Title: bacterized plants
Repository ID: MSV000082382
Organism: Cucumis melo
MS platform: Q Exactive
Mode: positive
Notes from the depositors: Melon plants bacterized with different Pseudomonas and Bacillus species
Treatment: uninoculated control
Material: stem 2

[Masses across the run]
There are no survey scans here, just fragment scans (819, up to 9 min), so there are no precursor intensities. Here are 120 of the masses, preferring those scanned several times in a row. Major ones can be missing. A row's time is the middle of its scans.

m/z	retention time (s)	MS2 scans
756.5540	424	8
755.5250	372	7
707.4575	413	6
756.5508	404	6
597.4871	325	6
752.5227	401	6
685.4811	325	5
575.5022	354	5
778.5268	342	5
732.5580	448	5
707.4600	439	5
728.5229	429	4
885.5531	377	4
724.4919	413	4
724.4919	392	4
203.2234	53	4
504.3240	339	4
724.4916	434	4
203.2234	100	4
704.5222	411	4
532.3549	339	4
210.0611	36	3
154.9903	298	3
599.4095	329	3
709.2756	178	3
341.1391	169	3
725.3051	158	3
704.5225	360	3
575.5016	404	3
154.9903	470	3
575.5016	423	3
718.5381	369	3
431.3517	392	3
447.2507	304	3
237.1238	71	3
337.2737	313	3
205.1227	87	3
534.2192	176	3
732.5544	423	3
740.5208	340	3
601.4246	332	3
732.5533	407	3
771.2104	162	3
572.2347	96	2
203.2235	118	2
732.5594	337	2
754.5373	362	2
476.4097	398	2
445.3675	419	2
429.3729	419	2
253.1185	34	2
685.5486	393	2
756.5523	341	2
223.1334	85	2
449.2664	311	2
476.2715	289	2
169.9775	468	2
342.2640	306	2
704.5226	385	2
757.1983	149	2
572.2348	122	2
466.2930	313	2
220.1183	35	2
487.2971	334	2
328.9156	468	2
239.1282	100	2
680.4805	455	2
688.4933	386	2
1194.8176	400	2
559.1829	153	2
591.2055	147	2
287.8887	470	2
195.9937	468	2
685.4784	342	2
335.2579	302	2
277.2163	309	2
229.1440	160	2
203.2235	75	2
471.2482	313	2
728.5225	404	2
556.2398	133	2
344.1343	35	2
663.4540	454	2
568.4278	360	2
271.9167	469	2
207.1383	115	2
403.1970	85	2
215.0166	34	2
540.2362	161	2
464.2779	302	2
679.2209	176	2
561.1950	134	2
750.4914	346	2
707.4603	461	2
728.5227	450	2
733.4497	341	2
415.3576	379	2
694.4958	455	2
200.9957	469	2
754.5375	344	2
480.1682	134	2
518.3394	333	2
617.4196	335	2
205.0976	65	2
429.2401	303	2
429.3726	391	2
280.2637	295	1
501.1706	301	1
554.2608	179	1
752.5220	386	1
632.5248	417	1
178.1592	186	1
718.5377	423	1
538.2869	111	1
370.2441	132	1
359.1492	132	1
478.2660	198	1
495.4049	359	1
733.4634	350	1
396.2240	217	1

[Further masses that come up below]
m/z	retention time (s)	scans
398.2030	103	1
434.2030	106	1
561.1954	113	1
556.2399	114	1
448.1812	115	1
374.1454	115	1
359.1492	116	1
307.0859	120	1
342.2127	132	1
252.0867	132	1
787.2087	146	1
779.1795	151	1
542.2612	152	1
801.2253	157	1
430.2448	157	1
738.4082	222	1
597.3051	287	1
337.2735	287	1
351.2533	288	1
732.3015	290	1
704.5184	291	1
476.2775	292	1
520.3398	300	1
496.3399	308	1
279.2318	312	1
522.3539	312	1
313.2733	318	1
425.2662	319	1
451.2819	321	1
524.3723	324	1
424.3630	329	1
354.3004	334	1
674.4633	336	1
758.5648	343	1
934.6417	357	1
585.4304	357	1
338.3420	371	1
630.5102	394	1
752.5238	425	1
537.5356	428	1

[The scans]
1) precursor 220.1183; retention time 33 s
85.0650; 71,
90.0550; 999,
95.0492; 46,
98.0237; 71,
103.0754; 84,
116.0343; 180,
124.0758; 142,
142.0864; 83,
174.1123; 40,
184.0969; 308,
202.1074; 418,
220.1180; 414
Putatively pantothenic acid (C9H17NO5, [M+H]+): CC(C)(CO)C(O)C(=O)NCCC(=O)O Regioisomers cannot be ruled out by MS2. (Organooxygen compounds).
Peak assignments:
- 85.0650 C5H9O+ loss of C4H9NO4
- 90.0550 C3H8NO2+ loss of C6H10O3
- 95.0492 C6H7O+
- 98.0237 C4H4NO2+
- 103.0754 C5H11O2+ (*C(O)C(C)(C)CO)
- 116.0343 C4H6NO3+ (*C(=O)NCCC(=O)O)
- 124.0758 C7H10NO+
- 142.0864 C7H12NO2+ loss of C2H6O3
- 174.1123 C8H16NO3+ loss of CH2O2
- 184.0969 C9H14NO3+ loss of 2 H2O
- 202.1074 C9H16NO4+ loss of H2O
- 220.1180 C9H18NO5+ (precursor)

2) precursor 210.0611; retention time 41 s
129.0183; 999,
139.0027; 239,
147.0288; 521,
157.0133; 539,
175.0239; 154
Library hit: Citric acid; C6H8O7; [M+NH4]+; O=C(O)CC(O)(CC(=O)O)C(=O)O. Isomers are not excluded. Class: Organic acids and derivatives > Carboxylic acids and derivatives.
Peak assignments:
- 129.0183 C5H5O4+
- 147.0288 C5H7O5+ loss of CH5NO2
- 157.0133 C6H5O5+ loss of 2 H2O + NH3
- 175.0239 C6H7O6+ loss of H2O + NH3

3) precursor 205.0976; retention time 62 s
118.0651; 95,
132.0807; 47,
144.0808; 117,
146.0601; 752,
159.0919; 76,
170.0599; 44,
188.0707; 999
Level 2: Tryptophan | C11H12N2O2 | [M+H]+ | NC(Cc1c[nH]c2ccccc12)C(=O)O Ambiguous: O=C(O)CNCc1c[nH]c2ccccc12 fits too. Class: Organoheterocyclic compounds > Indoles and derivatives.
Peak assignments:
- 118.0651 C8H8N+ loss of C3H5NO2
- 132.0807 C9H10N+ loss of C2H3NO2
- 144.0808 C10H10N+ loss of CH3NO2
- 146.0601 C9H8NO+ loss of C2H5NO
- 159.0919 C10H11N2+ loss of CH2O2
- 170.0599 C11H8NO+ loss of H2O + NH3
- 188.0707 C11H10NO2+ loss of NH3

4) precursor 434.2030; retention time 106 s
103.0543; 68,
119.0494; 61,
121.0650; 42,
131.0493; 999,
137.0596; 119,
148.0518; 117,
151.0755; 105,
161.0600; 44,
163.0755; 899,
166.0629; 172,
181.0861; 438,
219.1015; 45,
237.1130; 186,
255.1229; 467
[M+NH4]+ of C19H28O10; a weak lead is COc1cc(C=CCO)ccc1OC(CO)COC1OC(CO)C(O)C(O)C1O or something close to it.
Chance of each structure for C19H28O10 [M+NH4]+:
- COc1cc(C=CCO)ccc1OC(CO)COC1OC(CO)C(O)C(O)C1O (0.28)
- COc1cc(C=CCOC(CO)COC2OC(CO)C(O)C(O)C2O)ccc1O (0.13)
- none of these (0.59)
Peak assignments:
- 103.0543 C8H7+
- 119.0494 C8H7O+
- 121.0650 C8H9O+
- 131.0493 C9H7O+
- 137.0596 C8H9O2+
- 148.0518 C9H8O2+•
- 151.0755 C9H11O2+
- 161.0600 C10H9O2+
- 163.0755 C10H11O2+
- 166.0629 C9H10O3+•
- 181.0861 C10H13O3+
- 219.1015 C13H15O3+
- 237.1130 C13H17O4+ loss of C6H15NO6
- 255.1229 C13H19O5+ loss of C6H13NO5

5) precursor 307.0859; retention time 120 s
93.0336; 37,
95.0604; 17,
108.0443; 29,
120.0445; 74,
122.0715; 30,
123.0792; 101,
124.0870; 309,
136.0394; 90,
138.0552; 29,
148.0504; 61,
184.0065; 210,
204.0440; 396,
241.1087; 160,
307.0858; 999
[M+H]+ of C13H14N4O3S, probably Cc1cc(C)nc(NS(=O)(=O)c2ccc(NC=O)cc2)n1. Class: Benzene and substituted derivatives.
Chance of each structure for C13H14N4O3S [M+H]+:
- Cc1cc(C)nc(NS(=O)(=O)c2ccc(NC=O)cc2)n1 (0.73)
- none of these (0.27)
Peak assignments:
- 93.0336 C6H5O+
- 95.0604 C5H7N2+
- 108.0443 C6H6NO+ loss of C7H9N3O2S
- 120.0445 C7H6NO+ (*c1ccc(NC=O)cc1)
- 122.0715 C6H8N3+ (*Nc1nc(C)cc(C)n1)
- 123.0792 C6H9N3+•
- 124.0870 C6H10N3+ (*Nc1nc(C)cc(C)n1)
- 136.0394 C7H6NO2+ loss of C6H9N3OS
- 138.0552 C7H8NO2+ loss of C6H7N3OS
- 148.0504 C7H6N3O+ loss of C6H9NO2S
- 184.0065 C7H6NO3S+ (*S(=O)(=O)c1ccc(NC=O)cc1)
- 204.0440 C6H10N3O3S+ loss of C7H5N
- 241.1087 C13H13N4O+ loss of H2O2S
- 307.0858 C13H15N4O3S+ (precursor)

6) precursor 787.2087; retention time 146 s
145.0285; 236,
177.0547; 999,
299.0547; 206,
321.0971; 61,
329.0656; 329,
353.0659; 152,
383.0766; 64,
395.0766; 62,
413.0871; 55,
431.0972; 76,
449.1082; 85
COc1cc(C=CC(=O)OCC2OC(OC3C(c4c(O)cc5oc(-c6ccc(O)c(O)c6)cc(=O)c5c4O)OC(CO)C(O)C3O)C(O)C(O)C2O)ccc1O or a close isomer (C37H38O19, [M+H]+). Class: Flavonoids.
Chance of each structure for C37H38O19 [M+H]+:
- COc1cc(C=CC(=O)OCC2OC(OC3C(c4c(O)cc5oc(-c6ccc(O)c(O)c6)cc(=O)c5c4O)OC(CO)C(O)C3O)C(O)C(O)C2O)ccc1O (0.19)
- 7-O-(6-feruoylglucosyl)isoorientin, COc1cc(C=CC(=O)OCC2OC(Oc3cc4oc(-c5ccc(O)c(O)c5)cc(=O)c4c(O)c3C3OC(CO)C(O)C(O)C3O)C(O)C(O)C2O)ccc1O (0.08)
- none of these (0.73)
Peak assignments:
- 145.0285 C9H5O2+
- 177.0547 C10H9O3+
- 299.0547 C16H11O6+
- 321.0971 C16H17O7+
- 329.0656 C17H13O7+
- 353.0659 C19H13O7+
- 383.0766 C20H15O8+
- 395.0766 C21H15O8+
- 413.0871 C21H17O9+
- 431.0972 C21H19O10+
- 449.1082 C21H21O11+

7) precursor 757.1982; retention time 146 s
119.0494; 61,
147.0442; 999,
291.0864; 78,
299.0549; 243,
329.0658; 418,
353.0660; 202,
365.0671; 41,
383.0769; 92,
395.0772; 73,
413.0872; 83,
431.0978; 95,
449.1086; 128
Tentative: Isoorientin-2''-O-(6'''-(E)-P-coumaroyl)-glucoside (C36H36O18, [M+H]+), O=C(C=Cc1ccc(O)cc1)OCC1OC(OC2C(c3c(O)cc4oc(-c5ccc(O)c(O)c5)cc(=O)c4c3O)OC(CO)C(O)C2O)C(O)C(O)C1O, or a close isomer. (Flavonoids).
Peak assignments:
- 147.0442 C9H7O2+
- 291.0864 C15H15O6+
- 299.0549 C16H11O6+
- 329.0658 C17H13O7+
- 353.0660 C19H13O7+
- 383.0769 C20H15O8+
- 413.0872 C21H17O9+
- 449.1086 C21H21O11+

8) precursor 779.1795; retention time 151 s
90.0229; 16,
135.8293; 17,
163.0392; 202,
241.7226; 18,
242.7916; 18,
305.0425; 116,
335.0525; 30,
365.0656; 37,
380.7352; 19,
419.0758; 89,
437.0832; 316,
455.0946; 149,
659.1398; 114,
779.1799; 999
Appears at about the same time as scan 7, and together they fit one molecule, C36H36O18, as [M+H]+ there and [M+Na]+ here. From this scan alone: [M+Na]+ of C36H36O18; a weak lead is Isovitexin 7-O-(6'''-caffeoyl)-glucopyranoside, O=C(C=Cc1ccc(O)c(O)c1)OCC1OC(Oc2cc3oc(-c4ccc(O)cc4)cc(=O)c3c(O)c2C2OC(CO)C(O)C(O)C2O)C(O)C(O)C1O or something close to it. Class: Flavonoids.
Chance of each structure for C36H36O18 [M+Na]+:
- Isovitexin 7-O-(6'''-caffeoyl)-glucopyranoside, O=C(C=Cc1ccc(O)c(O)c1)OCC1OC(Oc2cc3oc(-c4ccc(O)cc4)cc(=O)c3c(O)c2C2OC(CO)C(O)C(O)C2O)C(O)C(O)C1O (0.13)
- O=C(C=Cc1ccc(O)c(O)c1)OCC1OC(OC2C(c3c(O)cc4oc(-c5ccc(O)cc5)cc(=O)c4c3O)OC(CO)C(O)C2O)C(O)C(O)C1O (0.06)
- none of these (0.81)
Peak assignments:
- 163.0392 C9H7O3+
- 305.0425 C16H10NaO5+
- 335.0525 C17H12NaO6+
- 365.0656 C20H13O7+
- 437.0832 C21H18NaO9+
- 455.0946 C21H20NaO10+
- 779.1799 C36H36NaO18+ (precursor)

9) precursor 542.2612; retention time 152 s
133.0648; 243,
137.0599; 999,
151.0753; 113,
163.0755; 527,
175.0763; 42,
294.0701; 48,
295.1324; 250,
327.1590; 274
[M+NH4]+ of C26H36O11; a weak lead is Secoisolariciresinol monoglucoside, COc1cc(CC(CO)C(COC2OC(CO)C(O)C(O)C2O)Cc2ccc(O)c(OC)c2)ccc1O or something close to it. Class: Lignan glycosides.
Peak assignments:
- 133.0648 C9H9O+
- 137.0599 C8H9O2+
- 151.0753 C9H11O2+
- 163.0755 C10H11O2+
- 175.0763 C11H11O2+
- 295.1324 C19H19O3+

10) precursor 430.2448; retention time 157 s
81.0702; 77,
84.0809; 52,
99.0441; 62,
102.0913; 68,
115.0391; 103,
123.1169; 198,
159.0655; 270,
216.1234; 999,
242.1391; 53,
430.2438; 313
[M+H]+ of C21H35NO8, probably COC(=O)CCC(=O)OCCN1C(C)(C)CC(OC(=O)CCC(=O)OC)CC1(C)C. Class: Carboxylic acids and derivatives.
Chance of each structure for C21H35NO8 [M+H]+:
- COC(=O)CCC(=O)OCCN1C(C)(C)CC(OC(=O)CCC(=O)OC)CC1(C)C (0.78)
- none of these (0.22)
Peak assignments:
- 81.0702 C6H9+
- 84.0809 C5H10N+ tetrahydropyridinium (piperidine type)
- 99.0441 C5H7O2+
- 102.0913 C5H12NO+
- 115.0391 C5H7O3+ (*C(=O)CCC(=O)OC)
- 123.1169 C9H15+
- 159.0655 C7H11O4+ (*CCOC(=O)CCC(=O)OC)
- 216.1234 C10H18NO4+
- 242.1391 C12H20NO4+ loss of C9H16O4
- 430.2438 C21H36NO8+ (precursor)

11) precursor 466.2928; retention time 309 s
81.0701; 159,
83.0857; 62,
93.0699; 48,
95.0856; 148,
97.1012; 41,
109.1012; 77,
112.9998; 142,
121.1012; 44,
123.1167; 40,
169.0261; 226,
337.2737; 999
[M+NH4]+ of C22H41O7P; a weak lead is CCCCCC=CCC=CCCCCCCCC(=O)OCC(O)COP(=O)(O)OC or something close to it. Class: Glycerophospholipids.
Peak assignments:
- 81.0701 C6H9+
- 83.0857 C6H11+
- 93.0699 C7H9+
- 95.0856 C7H11+
- 97.1012 C7H13+
- 109.1012 C8H13+
- 112.9998 CH6O4P+
- 121.1012 C9H13+
- 123.1167 C9H15+
- 169.0261 C4H10O5P+
- 337.2737 C21H37O3+

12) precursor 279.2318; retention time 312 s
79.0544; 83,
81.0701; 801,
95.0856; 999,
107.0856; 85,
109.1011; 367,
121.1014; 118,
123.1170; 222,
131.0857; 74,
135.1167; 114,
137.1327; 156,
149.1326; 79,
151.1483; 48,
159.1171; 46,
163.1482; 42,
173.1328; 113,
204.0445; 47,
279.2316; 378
Lipid FA 18:3 (C18H30O2, [M+H]+), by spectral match. The chain is known only by its carbons and double bonds. Compound class: fatty acid.
Peak assignments:
- 79.0544 C6H7+
- 81.0701 C6H9+ loss of C12H22O2
- 95.0856 C7H11+ loss of C11H20O2
- 107.0856 C8H11+ loss of C10H20O2
- 109.1011 C8H13+ loss of C10H18O2
- 121.1014 C9H13+ loss of C9H18O2
- 123.1170 C9H15+ loss of C9H16O2
- 131.0857 C10H11+
- 135.1167 C10H15+ loss of C8H16O2
- 137.1327 C10H17+ loss of C8H14O2
- 149.1326 C11H17+ loss of C7H14O2
- 151.1483 C11H19+ loss of C7H12O2
- 163.1482 C12H19+ loss of C6H12O2
- 279.2316 C18H31O2+ (precursor)

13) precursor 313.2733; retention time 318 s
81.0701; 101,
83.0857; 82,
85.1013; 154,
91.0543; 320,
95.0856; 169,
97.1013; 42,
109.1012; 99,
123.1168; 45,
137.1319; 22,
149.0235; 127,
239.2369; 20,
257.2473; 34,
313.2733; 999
Likely the lipid MG 16:0 (C19H38O4, [M+H-H2O]+).
Peak assignments:
- 81.0701 C6H9+
- 83.0857 C6H11+
- 85.1013 C6H13+
- 91.0543 C7H7+
- 95.0856 C7H11+
- 97.1013 C7H13+
- 109.1012 C8H13+
- 123.1168 C9H15+ loss of C10H22O3
- 137.1319 C10H17+ loss of C9H20O3
- 239.2369 C16H31O+ loss of C3H6O2
- 257.2473 C16H33O2+ loss of C3H4O
- 313.2733 C19H37O3+ (precursor)

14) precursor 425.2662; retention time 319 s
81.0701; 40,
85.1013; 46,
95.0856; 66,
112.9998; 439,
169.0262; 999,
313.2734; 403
[M+H]+ of C20H41O7P; a weak lead is CCCCCCCCCCCCCCCC(=O)OCC(O)COP(=O)(O)OC or something close to it. Class: Glycerophospholipids.
Peak assignments:
- 81.0701 C6H9+
- 85.1013 C6H13+
- 95.0856 C7H11+
- 112.9998 CH6O4P+
- 169.0262 C4H10O5P+
- 313.2734 C19H37O3+ loss of CH5O4P

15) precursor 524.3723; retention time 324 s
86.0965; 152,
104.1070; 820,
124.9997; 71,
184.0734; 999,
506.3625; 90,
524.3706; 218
Fragments are those of a lysophosphatidylcholine. Mass fits LPC 18:0, C26H54NO7P, as [M+H]+. Branching and the place of the chain on the backbone are not determined.
Peak assignments:
- 86.0965 C5H12N+
- 104.1070 C5H14NO+
- 124.9997 C2H6O4P+
- 184.0734 C5H15NO4P+
- 506.3625 C26H53NO6P+ loss of H2O
- 524.3706 C26H55NO7P+ (precursor)

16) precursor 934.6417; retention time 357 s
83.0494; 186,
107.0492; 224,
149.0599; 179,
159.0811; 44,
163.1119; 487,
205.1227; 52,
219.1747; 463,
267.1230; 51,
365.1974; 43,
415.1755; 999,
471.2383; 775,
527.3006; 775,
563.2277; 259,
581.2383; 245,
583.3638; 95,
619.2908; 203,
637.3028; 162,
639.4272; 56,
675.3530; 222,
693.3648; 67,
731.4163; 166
[M+NH4]+ of C56H84O10, probably CC(C)(C)c1cc(CCC(=O)OCC(CO)(COC(=O)CCc2cc(C(C)(C)C)c(O)c(C(C)(C)C)c2)COC(=O)CCc2cc(C(C)(C)C)c(O)c(C(C)(C)C)c2)cc(C(C)(C)C)c1O.
Chance of each structure for C56H84O10 [M+NH4]+:
- CC(C)(C)c1cc(CCC(=O)OCC(CO)(COC(=O)CCc2cc(C(C)(C)C)c(O)c(C(C)(C)C)c2)COC(=O)CCc2cc(C(C)(C)C)c(O)c(C(C)(C)C)c2)cc(C(C)(C)C)c1O (0.75)
- none of these (0.25)
Peak assignments:
- 83.0494 C5H7O+
- 107.0492 C7H7O+ hydroxybenzyl
- 149.0599 C9H9O2+
- 159.0811 C11H11O+
- 163.1119 C11H15O+
- 205.1227 C13H17O2+
- 219.1747 C15H23O+ (*Cc1cc(C(C)(C)C)c(O)c(C(C)(C)C)c1)
- 267.1230 C14H19O5+
- 365.1974 C20H29O6+
- 415.1755 C23H27O7+
- 471.2383 C27H35O7+
- 527.3006 C31H43O7+
- 581.2383 C32H37O10+
- 583.3638 C35H51O7+
- 637.3028 C36H45O10+
- 639.4272 C39H59O7+
- 693.3648 C40H53O10+

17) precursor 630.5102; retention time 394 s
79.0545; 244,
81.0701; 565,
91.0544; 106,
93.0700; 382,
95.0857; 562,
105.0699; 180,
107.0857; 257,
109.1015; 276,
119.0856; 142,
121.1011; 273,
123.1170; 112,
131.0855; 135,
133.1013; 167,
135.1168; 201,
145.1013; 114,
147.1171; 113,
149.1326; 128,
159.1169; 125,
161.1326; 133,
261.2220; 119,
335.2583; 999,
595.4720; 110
diacylglycerol; DG 18:3_18:3; C39H64O5; [M+NH4]+.
Peak assignments:
- 79.0545 C6H7+
- 81.0701 C6H9+
- 91.0544 C7H7+
- 93.0700 C7H9+
- 95.0857 C7H11+
- 105.0699 C8H9+
- 107.0857 C8H11+
- 109.1015 C8H13+
- 119.0856 C9H11+
- 121.1011 C9H13+
- 123.1170 C9H15+
- 131.0855 C10H11+
- 133.1013 C10H13+
- 135.1168 C10H15+
- 145.1013 C11H13+
- 147.1171 C11H15+
- 149.1326 C11H17+
- 159.1169 C12H15+
- 161.1326 C12H17+
- 261.2220 C18H29O+
- 335.2583 C21H35O3+
- 595.4720 C39H63O4+ loss of H2O + NH3

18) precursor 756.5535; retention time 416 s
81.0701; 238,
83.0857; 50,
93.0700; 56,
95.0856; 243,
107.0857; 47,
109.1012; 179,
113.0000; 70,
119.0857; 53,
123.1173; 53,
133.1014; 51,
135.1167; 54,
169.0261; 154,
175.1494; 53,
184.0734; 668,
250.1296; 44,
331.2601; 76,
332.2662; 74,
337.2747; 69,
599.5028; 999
PC 34:3, C42H78NO8P, [M+H]+; phosphatidylcholine by its class-specific fragments. Sum composition; the individual chains are not resolved.
Peak assignments:
- 81.0701 C6H9+
- 83.0857 C6H11+
- 93.0700 C7H9+
- 95.0856 C7H11+
- 107.0857 C8H11+
- 109.1012 C8H13+
- 113.0000 CH6O4P+
- 119.0857 C9H11+
- 123.1173 C9H15+
- 133.1014 C10H13+
- 135.1167 C10H15+
- 169.0261 C4H10O5P+
- 184.0734 C5H15NO4P+
- 337.2747 C21H37O3+
- 599.5028 C39H67O4+

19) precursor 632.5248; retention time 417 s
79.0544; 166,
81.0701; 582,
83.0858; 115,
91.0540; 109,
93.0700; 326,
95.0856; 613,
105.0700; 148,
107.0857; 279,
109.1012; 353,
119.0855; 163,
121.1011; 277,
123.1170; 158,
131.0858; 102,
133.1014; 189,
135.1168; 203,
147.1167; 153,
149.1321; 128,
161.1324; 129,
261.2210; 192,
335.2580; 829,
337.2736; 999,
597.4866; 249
[M+NH4]+ of DG 18:2_18:3, C39H66O5 (rule-based lipid annotation).
Peak assignments:
- 79.0544 C6H7+
- 81.0701 C6H9+
- 83.0858 C6H11+
- 91.0540 C7H7+
- 93.0700 C7H9+
- 95.0856 C7H11+
- 105.0700 C8H9+
- 107.0857 C8H11+
- 109.1012 C8H13+
- 119.0855 C9H11+
- 121.1011 C9H13+
- 123.1170 C9H15+
- 131.0858 C10H11+
- 133.1014 C10H13+
- 135.1168 C10H15+
- 147.1167 C11H15+
- 149.1321 C11H17+
- 161.1324 C12H17+
- 261.2210 C18H29O+
- 335.2580 C21H35O3+
- 337.2736 C21H37O3+
- 597.4866 C39H65O4+ loss of H2O + NH3

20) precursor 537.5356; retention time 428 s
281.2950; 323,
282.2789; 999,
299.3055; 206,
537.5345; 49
Likely N-[2-(hexadecanoylamino)ethyl]hexadecanamide, CCCCCCCCCCCCCCCC(=O)NCCNC(=O)CCCCCCCCCCCCCCC or a close isomer (C34H68N2O2, [M+H]+). Class: Fatty Acyls.
Peak assignments:
- 281.2950 C18H37N2+
- 282.2789 C18H36NO+
- 299.3055 C18H39N2O+
- 537.5345 C34H69N2O2+ (precursor)

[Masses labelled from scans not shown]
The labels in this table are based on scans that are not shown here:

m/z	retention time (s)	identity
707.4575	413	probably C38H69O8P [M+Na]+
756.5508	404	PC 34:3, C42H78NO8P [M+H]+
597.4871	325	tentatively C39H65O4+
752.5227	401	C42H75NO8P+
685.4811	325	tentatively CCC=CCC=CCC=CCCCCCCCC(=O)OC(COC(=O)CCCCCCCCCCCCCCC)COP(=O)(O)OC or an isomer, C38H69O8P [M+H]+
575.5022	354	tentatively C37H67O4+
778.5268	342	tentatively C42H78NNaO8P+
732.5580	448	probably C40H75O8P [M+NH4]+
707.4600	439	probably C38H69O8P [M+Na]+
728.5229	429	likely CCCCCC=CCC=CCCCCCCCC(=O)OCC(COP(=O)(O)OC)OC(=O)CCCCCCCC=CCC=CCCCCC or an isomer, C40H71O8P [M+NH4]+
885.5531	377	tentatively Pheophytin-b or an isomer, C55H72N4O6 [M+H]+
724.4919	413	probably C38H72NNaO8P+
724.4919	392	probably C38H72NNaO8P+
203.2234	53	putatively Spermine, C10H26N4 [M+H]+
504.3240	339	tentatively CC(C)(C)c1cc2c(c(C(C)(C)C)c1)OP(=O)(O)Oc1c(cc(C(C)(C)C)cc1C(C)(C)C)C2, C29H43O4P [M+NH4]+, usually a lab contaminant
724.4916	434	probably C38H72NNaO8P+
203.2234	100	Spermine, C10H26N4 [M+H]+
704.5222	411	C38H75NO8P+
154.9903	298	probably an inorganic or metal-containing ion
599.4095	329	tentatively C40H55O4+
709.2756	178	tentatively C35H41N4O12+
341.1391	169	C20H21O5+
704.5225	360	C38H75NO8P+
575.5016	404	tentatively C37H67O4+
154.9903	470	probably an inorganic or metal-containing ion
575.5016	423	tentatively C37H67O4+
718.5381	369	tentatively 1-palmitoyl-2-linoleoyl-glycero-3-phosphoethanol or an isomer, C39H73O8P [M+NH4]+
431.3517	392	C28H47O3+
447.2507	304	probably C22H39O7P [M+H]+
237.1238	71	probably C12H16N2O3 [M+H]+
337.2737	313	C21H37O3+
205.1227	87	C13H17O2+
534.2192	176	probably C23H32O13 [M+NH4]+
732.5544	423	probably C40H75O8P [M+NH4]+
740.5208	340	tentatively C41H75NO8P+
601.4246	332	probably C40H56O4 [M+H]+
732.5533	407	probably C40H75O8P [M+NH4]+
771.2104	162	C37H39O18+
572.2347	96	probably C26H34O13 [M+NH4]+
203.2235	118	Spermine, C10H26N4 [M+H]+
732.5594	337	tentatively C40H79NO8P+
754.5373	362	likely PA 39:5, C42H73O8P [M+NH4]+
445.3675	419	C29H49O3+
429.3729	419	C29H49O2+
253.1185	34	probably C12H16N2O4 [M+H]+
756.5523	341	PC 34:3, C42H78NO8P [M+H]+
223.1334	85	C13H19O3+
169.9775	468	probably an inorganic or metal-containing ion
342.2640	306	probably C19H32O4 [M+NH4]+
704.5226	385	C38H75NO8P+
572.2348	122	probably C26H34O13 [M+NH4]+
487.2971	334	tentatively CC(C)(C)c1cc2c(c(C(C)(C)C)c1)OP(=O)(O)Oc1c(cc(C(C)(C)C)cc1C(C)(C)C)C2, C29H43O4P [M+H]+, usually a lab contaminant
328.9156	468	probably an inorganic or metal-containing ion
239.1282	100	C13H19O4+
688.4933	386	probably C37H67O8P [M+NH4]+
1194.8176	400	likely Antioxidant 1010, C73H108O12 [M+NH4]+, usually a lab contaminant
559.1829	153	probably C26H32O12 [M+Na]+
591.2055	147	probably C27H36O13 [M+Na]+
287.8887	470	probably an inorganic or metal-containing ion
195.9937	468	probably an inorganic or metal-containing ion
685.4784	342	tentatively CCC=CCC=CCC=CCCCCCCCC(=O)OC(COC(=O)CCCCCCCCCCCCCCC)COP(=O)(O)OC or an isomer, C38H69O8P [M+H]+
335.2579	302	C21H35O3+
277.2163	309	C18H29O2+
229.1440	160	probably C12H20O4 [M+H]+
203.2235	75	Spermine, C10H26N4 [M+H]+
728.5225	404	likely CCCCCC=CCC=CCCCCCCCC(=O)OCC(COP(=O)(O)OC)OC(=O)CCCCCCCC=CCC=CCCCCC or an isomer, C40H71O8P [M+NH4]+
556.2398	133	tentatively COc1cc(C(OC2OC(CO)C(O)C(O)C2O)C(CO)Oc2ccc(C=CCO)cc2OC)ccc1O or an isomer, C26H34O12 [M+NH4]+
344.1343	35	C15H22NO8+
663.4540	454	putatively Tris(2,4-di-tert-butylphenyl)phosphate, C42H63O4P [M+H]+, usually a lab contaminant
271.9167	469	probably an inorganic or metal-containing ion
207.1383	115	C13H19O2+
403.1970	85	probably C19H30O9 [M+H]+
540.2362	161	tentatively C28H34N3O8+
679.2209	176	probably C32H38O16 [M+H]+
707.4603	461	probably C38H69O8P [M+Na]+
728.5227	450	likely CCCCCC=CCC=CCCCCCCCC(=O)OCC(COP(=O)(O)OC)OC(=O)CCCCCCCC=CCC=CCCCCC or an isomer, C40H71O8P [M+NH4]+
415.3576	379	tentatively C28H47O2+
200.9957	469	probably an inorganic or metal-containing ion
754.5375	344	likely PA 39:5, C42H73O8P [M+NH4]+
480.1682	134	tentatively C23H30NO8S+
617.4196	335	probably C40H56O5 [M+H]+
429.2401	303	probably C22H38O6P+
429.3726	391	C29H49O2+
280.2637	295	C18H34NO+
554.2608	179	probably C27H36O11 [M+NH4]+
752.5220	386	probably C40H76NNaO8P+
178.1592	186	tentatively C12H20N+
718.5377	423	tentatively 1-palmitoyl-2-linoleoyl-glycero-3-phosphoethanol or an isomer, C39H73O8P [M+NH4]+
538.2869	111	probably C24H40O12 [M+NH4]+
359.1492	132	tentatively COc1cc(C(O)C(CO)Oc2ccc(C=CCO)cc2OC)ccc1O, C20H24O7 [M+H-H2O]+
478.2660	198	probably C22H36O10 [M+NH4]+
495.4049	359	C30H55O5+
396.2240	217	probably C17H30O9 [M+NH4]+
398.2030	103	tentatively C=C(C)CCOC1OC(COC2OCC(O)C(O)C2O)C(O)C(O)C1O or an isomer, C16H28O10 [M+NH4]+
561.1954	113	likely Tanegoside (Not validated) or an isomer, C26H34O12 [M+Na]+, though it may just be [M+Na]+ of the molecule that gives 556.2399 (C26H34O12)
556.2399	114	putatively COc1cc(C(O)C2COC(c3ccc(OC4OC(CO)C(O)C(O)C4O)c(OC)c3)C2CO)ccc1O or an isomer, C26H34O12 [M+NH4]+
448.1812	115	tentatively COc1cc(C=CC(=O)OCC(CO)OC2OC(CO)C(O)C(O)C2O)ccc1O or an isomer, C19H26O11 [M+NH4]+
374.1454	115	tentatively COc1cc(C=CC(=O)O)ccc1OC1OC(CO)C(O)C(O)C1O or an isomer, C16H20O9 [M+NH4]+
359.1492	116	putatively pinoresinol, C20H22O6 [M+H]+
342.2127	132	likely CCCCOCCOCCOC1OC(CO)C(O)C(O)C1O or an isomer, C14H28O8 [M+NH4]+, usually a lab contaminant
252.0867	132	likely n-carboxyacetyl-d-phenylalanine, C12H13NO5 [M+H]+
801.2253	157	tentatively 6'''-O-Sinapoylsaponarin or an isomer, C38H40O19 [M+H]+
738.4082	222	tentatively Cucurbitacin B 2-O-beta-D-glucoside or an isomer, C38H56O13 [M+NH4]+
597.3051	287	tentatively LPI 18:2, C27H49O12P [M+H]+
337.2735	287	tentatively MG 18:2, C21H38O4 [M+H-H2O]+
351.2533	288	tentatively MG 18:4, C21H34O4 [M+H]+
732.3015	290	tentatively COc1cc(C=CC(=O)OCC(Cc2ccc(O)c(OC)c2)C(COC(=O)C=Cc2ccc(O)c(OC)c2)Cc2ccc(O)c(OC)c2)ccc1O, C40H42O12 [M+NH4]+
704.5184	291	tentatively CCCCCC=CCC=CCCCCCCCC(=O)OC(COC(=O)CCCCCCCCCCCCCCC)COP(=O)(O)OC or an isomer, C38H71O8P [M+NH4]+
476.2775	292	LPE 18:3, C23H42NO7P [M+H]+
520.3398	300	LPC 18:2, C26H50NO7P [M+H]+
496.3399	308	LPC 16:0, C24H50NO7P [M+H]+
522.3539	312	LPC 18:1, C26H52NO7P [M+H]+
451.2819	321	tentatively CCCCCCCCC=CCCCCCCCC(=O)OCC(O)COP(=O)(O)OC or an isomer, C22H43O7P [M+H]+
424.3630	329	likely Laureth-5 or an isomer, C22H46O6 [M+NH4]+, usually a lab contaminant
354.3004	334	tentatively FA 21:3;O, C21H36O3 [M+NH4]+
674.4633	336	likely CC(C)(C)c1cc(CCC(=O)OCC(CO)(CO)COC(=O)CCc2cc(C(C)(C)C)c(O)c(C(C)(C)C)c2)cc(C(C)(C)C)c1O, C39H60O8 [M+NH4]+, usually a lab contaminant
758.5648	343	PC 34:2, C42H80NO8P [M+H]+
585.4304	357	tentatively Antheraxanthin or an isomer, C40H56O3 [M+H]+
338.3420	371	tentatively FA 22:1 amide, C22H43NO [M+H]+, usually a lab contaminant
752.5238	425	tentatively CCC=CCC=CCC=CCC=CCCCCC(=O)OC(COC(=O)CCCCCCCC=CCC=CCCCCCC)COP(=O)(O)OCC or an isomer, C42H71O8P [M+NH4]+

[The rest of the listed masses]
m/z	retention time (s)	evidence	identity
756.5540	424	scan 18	PC 34:3, C42H78NO8P [M+H]+
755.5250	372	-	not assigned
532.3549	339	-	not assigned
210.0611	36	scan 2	putatively Citric acid, C6H8O7 [M+NH4]+
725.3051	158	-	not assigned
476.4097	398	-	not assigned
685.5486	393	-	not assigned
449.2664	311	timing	probably [M+H]+ of the molecule that gives 466.2930 (tentatively CCCCCC=CCC=CCCCCCCCC(=O)OCC(O)COP(=O)(O)OC or an isomer)
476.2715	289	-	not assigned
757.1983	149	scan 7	tentatively Isoorientin-2''-O-(6'''-(E)-P-coumaroyl)-glucoside or an isomer, C36H36O18 [M+H]+
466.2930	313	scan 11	tentatively CCCCCC=CCC=CCCCCCCCC(=O)OCC(O)COP(=O)(O)OC or an isomer, C22H41O7P [M+NH4]+
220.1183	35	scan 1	putatively pantothenic acid, C9H17NO5 [M+H]+
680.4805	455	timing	probably [M+NH4]+ of the molecule that gives 663.4540 (putatively Tris(2,4-di-tert-butylphenyl)phosphate), usually a lab contaminant
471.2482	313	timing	probably [M+Na]+ of the molecule that gives 466.2930 (tentatively CCCCCC=CCC=CCCCCCCCC(=O)OCC(O)COP(=O)(O)OC or an isomer)
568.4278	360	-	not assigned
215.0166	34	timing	probably [M+Na]+ of the molecule that gives 210.0611 (putatively Citric acid)
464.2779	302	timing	probably [M+NH4]+ of the molecule that gives 447.2507 (C22H39O7P)
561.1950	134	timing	probably [M+Na]+ of the molecule that gives 556.2398 (C26H34O12)
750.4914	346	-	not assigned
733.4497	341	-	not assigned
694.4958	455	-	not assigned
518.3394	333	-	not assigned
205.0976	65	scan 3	putatively Tryptophan or an isomer, C11H12N2O2 [M+H]+
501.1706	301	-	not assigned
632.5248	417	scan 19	DG 18:2_18:3, C39H66O5 [M+NH4]+
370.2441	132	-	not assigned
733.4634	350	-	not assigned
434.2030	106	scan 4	tentatively COc1cc(C=CCO)ccc1OC(CO)COC1OC(CO)C(O)C(O)C1O or an isomer, C19H28O10 [M+NH4]+
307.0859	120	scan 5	likely Cc1cc(C)nc(NS(=O)(=O)c2ccc(NC=O)cc2)n1, C13H14N4O3S [M+H]+
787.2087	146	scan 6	COc1cc(C=CC(=O)OCC2OC(OC3C(c4c(O)cc5oc(-c6ccc(O)c(O)c6)cc(=O)c5c4O)OC(CO)C(O)C3O)C(O)C(O)C2O)ccc1O or an isomer, C37H38O19 [M+H]+
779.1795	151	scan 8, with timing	tentatively Isovitexin 7-O-(6'''-caffeoyl)-glucopyranoside or an isomer, C36H36O18 [M+Na]+, though it may just be [M+Na]+ of the molecule that gives 757.1983 (C36H36O18)
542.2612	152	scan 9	tentatively Secoisolariciresinol monoglucoside or an isomer, C26H36O11 [M+NH4]+
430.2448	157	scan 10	likely COC(=O)CCC(=O)OCCN1C(C)(C)CC(OC(=O)CCC(=O)OC)CC1(C)C, C21H35NO8 [M+H]+, usually a lab contaminant
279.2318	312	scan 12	putatively FA 18:3, C18H30O2 [M+H]+
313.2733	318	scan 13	likely MG 16:0, C19H38O4 [M+H-H2O]+
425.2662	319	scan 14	tentatively CCCCCCCCCCCCCCCC(=O)OCC(O)COP(=O)(O)OC or an isomer, C20H41O7P [M+H]+
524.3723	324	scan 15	LPC 18:0, C26H54NO7P [M+H]+
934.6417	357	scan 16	likely CC(C)(C)c1cc(CCC(=O)OCC(CO)(COC(=O)CCc2cc(C(C)(C)C)c(O)c(C(C)(C)C)c2)COC(=O)CCc2cc(C(C)(C)C)c(O)c(C(C)(C)C)c2)cc(C(C)(C)C)c1O, C56H84O10 [M+NH4]+, usually a lab contaminant
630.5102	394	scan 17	DG 18:3_18:3, C39H64O5 [M+NH4]+
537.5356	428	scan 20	likely N-[2-(hexadecanoylamino)ethyl]hexadecanamide or an isomer, C34H68N2O2 [M+H]+, usually a lab contaminant

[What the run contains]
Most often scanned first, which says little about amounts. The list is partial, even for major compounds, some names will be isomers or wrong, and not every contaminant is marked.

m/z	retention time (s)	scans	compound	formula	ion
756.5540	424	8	PC 34:3	C42H78NO8P	[M+H]+
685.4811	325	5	tentatively CCC=CCC=CCC=CCCCCCCCC(=O)OC(COC(=O)CCCCCCCCCCCCCCC)COP(=O)(O)OC or an isomer	C38H69O8P	[M+H]+
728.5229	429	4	likely CCCCCC=CCC=CCCCCCCCC(=O)OCC(COP(=O)(O)OC)OC(=O)CCCCCCCC=CCC=CCCCCC or an isomer	C40H71O8P	[M+NH4]+
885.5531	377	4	tentatively Pheophytin-b or an isomer	C55H72N4O6	[M+H]+
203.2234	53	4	putatively Spermine	C10H26N4	[M+H]+
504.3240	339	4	tentatively CC(C)(C)c1cc2c(c(C(C)(C)C)c1)OP(=O)(O)Oc1c(cc(C(C)(C)C)cc1C(C)(C)C)C2, usually a lab contaminant	C29H43O4P	[M+NH4]+
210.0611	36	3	putatively Citric acid	C6H8O7	[M+NH4]+
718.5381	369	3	tentatively 1-palmitoyl-2-linoleoyl-glycero-3-phosphoethanol or an isomer	C39H73O8P	[M+NH4]+
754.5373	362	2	likely PA 39:5	C42H73O8P	[M+NH4]+
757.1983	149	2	tentatively Isoorientin-2''-O-(6'''-(E)-P-coumaroyl)-glucoside or an isomer	C36H36O18	[M+H]+
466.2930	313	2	tentatively CCCCCC=CCC=CCCCCCCCC(=O)OCC(O)COP(=O)(O)OC or an isomer	C22H41O7P	[M+NH4]+
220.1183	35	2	putatively pantothenic acid	C9H17NO5	[M+H]+
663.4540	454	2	putatively Tris(2,4-di-tert-butylphenyl)phosphate, usually a lab contaminant	C42H63O4P	[M+H]+
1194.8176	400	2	likely Antioxidant 1010, usually a lab contaminant	C73H108O12	[M+NH4]+
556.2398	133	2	tentatively COc1cc(C(OC2OC(CO)C(O)C(O)C2O)C(CO)Oc2ccc(C=CCO)cc2OC)ccc1O or an isomer	C26H34O12	[M+NH4]+
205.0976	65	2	putatively Tryptophan or an isomer	C11H12N2O2	[M+H]+
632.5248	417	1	DG 18:2_18:3	C39H66O5	[M+NH4]+
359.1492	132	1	tentatively COc1cc(C(O)C(CO)Oc2ccc(C=CCO)cc2OC)ccc1O	C20H24O7	[M+H-H2O]+
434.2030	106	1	tentatively COc1cc(C=CCO)ccc1OC(CO)COC1OC(CO)C(O)C(O)C1O or an isomer	C19H28O10	[M+NH4]+
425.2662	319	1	tentatively CCCCCCCCCCCCCCCC(=O)OCC(O)COP(=O)(O)OC or an isomer	C20H41O7P	[M+H]+
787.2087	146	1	COc1cc(C=CC(=O)OCC2OC(OC3C(c4c(O)cc5oc(-c6ccc(O)c(O)c6)cc(=O)c5c4O)OC(CO)C(O)C3O)C(O)C(O)C2O)ccc1O or an isomer	C37H38O19	[M+H]+
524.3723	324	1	LPC 18:0	C26H54NO7P	[M+H]+
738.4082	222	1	tentatively Cucurbitacin B 2-O-beta-D-glucoside or an isomer	C38H56O13	[M+NH4]+
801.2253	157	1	tentatively 6'''-O-Sinapoylsaponarin or an isomer	C38H40O19	[M+H]+
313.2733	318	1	likely MG 16:0	C19H38O4	[M+H-H2O]+
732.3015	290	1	tentatively COc1cc(C=CC(=O)OCC(Cc2ccc(O)c(OC)c2)C(COC(=O)C=Cc2ccc(O)c(OC)c2)Cc2ccc(O)c(OC)c2)ccc1O	C40H42O12	[M+NH4]+
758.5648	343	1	PC 34:2	C42H80NO8P	[M+H]+
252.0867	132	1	likely n-carboxyacetyl-d-phenylalanine	C12H13NO5	[M+H]+
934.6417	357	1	likely CC(C)(C)c1cc(CCC(=O)OCC(CO)(COC(=O)CCc2cc(C(C)(C)C)c(O)c(C(C)(C)C)c2)COC(=O)CCc2cc(C(C)(C)C)c(O)c(C(C)(C)C)c2)cc(C(C)(C)C)c1O, usually a lab contaminant	C56H84O10	[M+NH4]+
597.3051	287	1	tentatively LPI 18:2	C27H49O12P	[M+H]+
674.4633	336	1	likely CC(C)(C)c1cc(CCC(=O)OCC(CO)(CO)COC(=O)CCc2cc(C(C)(C)C)c(O)c(C(C)(C)C)c2)cc(C(C)(C)C)c1O, usually a lab contaminant	C39H60O8	[M+NH4]+
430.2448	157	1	likely COC(=O)CCC(=O)OCCN1C(C)(C)CC(OC(=O)CCC(=O)OC)CC1(C)C, usually a lab contaminant	C21H35NO8	[M+H]+
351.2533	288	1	tentatively MG 18:4	C21H34O4	[M+H]+
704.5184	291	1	tentatively CCCCCC=CCC=CCCCCCCCC(=O)OC(COC(=O)CCCCCCCCCCCCCCC)COP(=O)(O)OC or an isomer	C38H71O8P	[M+NH4]+
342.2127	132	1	likely CCCCOCCOCCOC1OC(CO)C(O)C(O)C1O or an isomer, usually a lab contaminant	C14H28O8	[M+NH4]+
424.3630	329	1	likely Laureth-5 or an isomer, usually a lab contaminant	C22H46O6	[M+NH4]+
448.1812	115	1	tentatively COc1cc(C=CC(=O)OCC(CO)OC2OC(CO)C(O)C(O)C2O)ccc1O or an isomer	C19H26O11	[M+NH4]+
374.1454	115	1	tentatively COc1cc(C=CC(=O)O)ccc1OC1OC(CO)C(O)C(O)C1O or an isomer	C16H20O9	[M+NH4]+
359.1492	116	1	putatively pinoresinol	C20H22O6	[M+H]+
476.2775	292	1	LPE 18:3	C23H42NO7P	[M+H]+
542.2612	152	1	tentatively Secoisolariciresinol monoglucoside or an isomer	C26H36O11	[M+NH4]+
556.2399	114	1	putatively COc1cc(C(O)C2COC(c3ccc(OC4OC(CO)C(O)C(O)C4O)c(OC)c3)C2CO)ccc1O or an isomer	C26H34O12	[M+NH4]+
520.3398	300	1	LPC 18:2	C26H50NO7P	[M+H]+
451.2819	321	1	tentatively CCCCCCCCC=CCCCCCCCC(=O)OCC(O)COP(=O)(O)OC or an isomer	C22H43O7P	[M+H]+
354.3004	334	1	tentatively FA 21:3;O	C21H36O3	[M+NH4]+
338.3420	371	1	tentatively FA 22:1 amide, usually a lab contaminant	C22H43NO	[M+H]+
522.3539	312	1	LPC 18:1	C26H52NO7P	[M+H]+
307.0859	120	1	likely Cc1cc(C)nc(NS(=O)(=O)c2ccc(NC=O)cc2)n1	C13H14N4O3S	[M+H]+
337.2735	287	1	tentatively MG 18:2	C21H38O4	[M+H-H2O]+
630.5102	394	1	DG 18:3_18:3	C39H64O5	[M+NH4]+
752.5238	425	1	tentatively CCC=CCC=CCC=CCC=CCCCCC(=O)OC(COC(=O)CCCCCCCC=CCC=CCCCCCC)COP(=O)(O)OCC or an isomer	C42H71O8P	[M+NH4]+
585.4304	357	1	tentatively Antheraxanthin or an isomer	C40H56O3	[M+H]+
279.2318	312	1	putatively FA 18:3	C18H30O2	[M+H]+
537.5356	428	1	likely N-[2-(hexadecanoylamino)ethyl]hexadecanamide or an isomer, usually a lab contaminant	C34H68N2O2	[M+H]+
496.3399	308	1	LPC 16:0	C24H50NO7P	[M+H]+
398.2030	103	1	tentatively C=C(C)CCOC1OC(COC2OCC(O)C(O)C2O)C(O)C(O)C1O or an isomer	C16H28O10	[M+NH4]+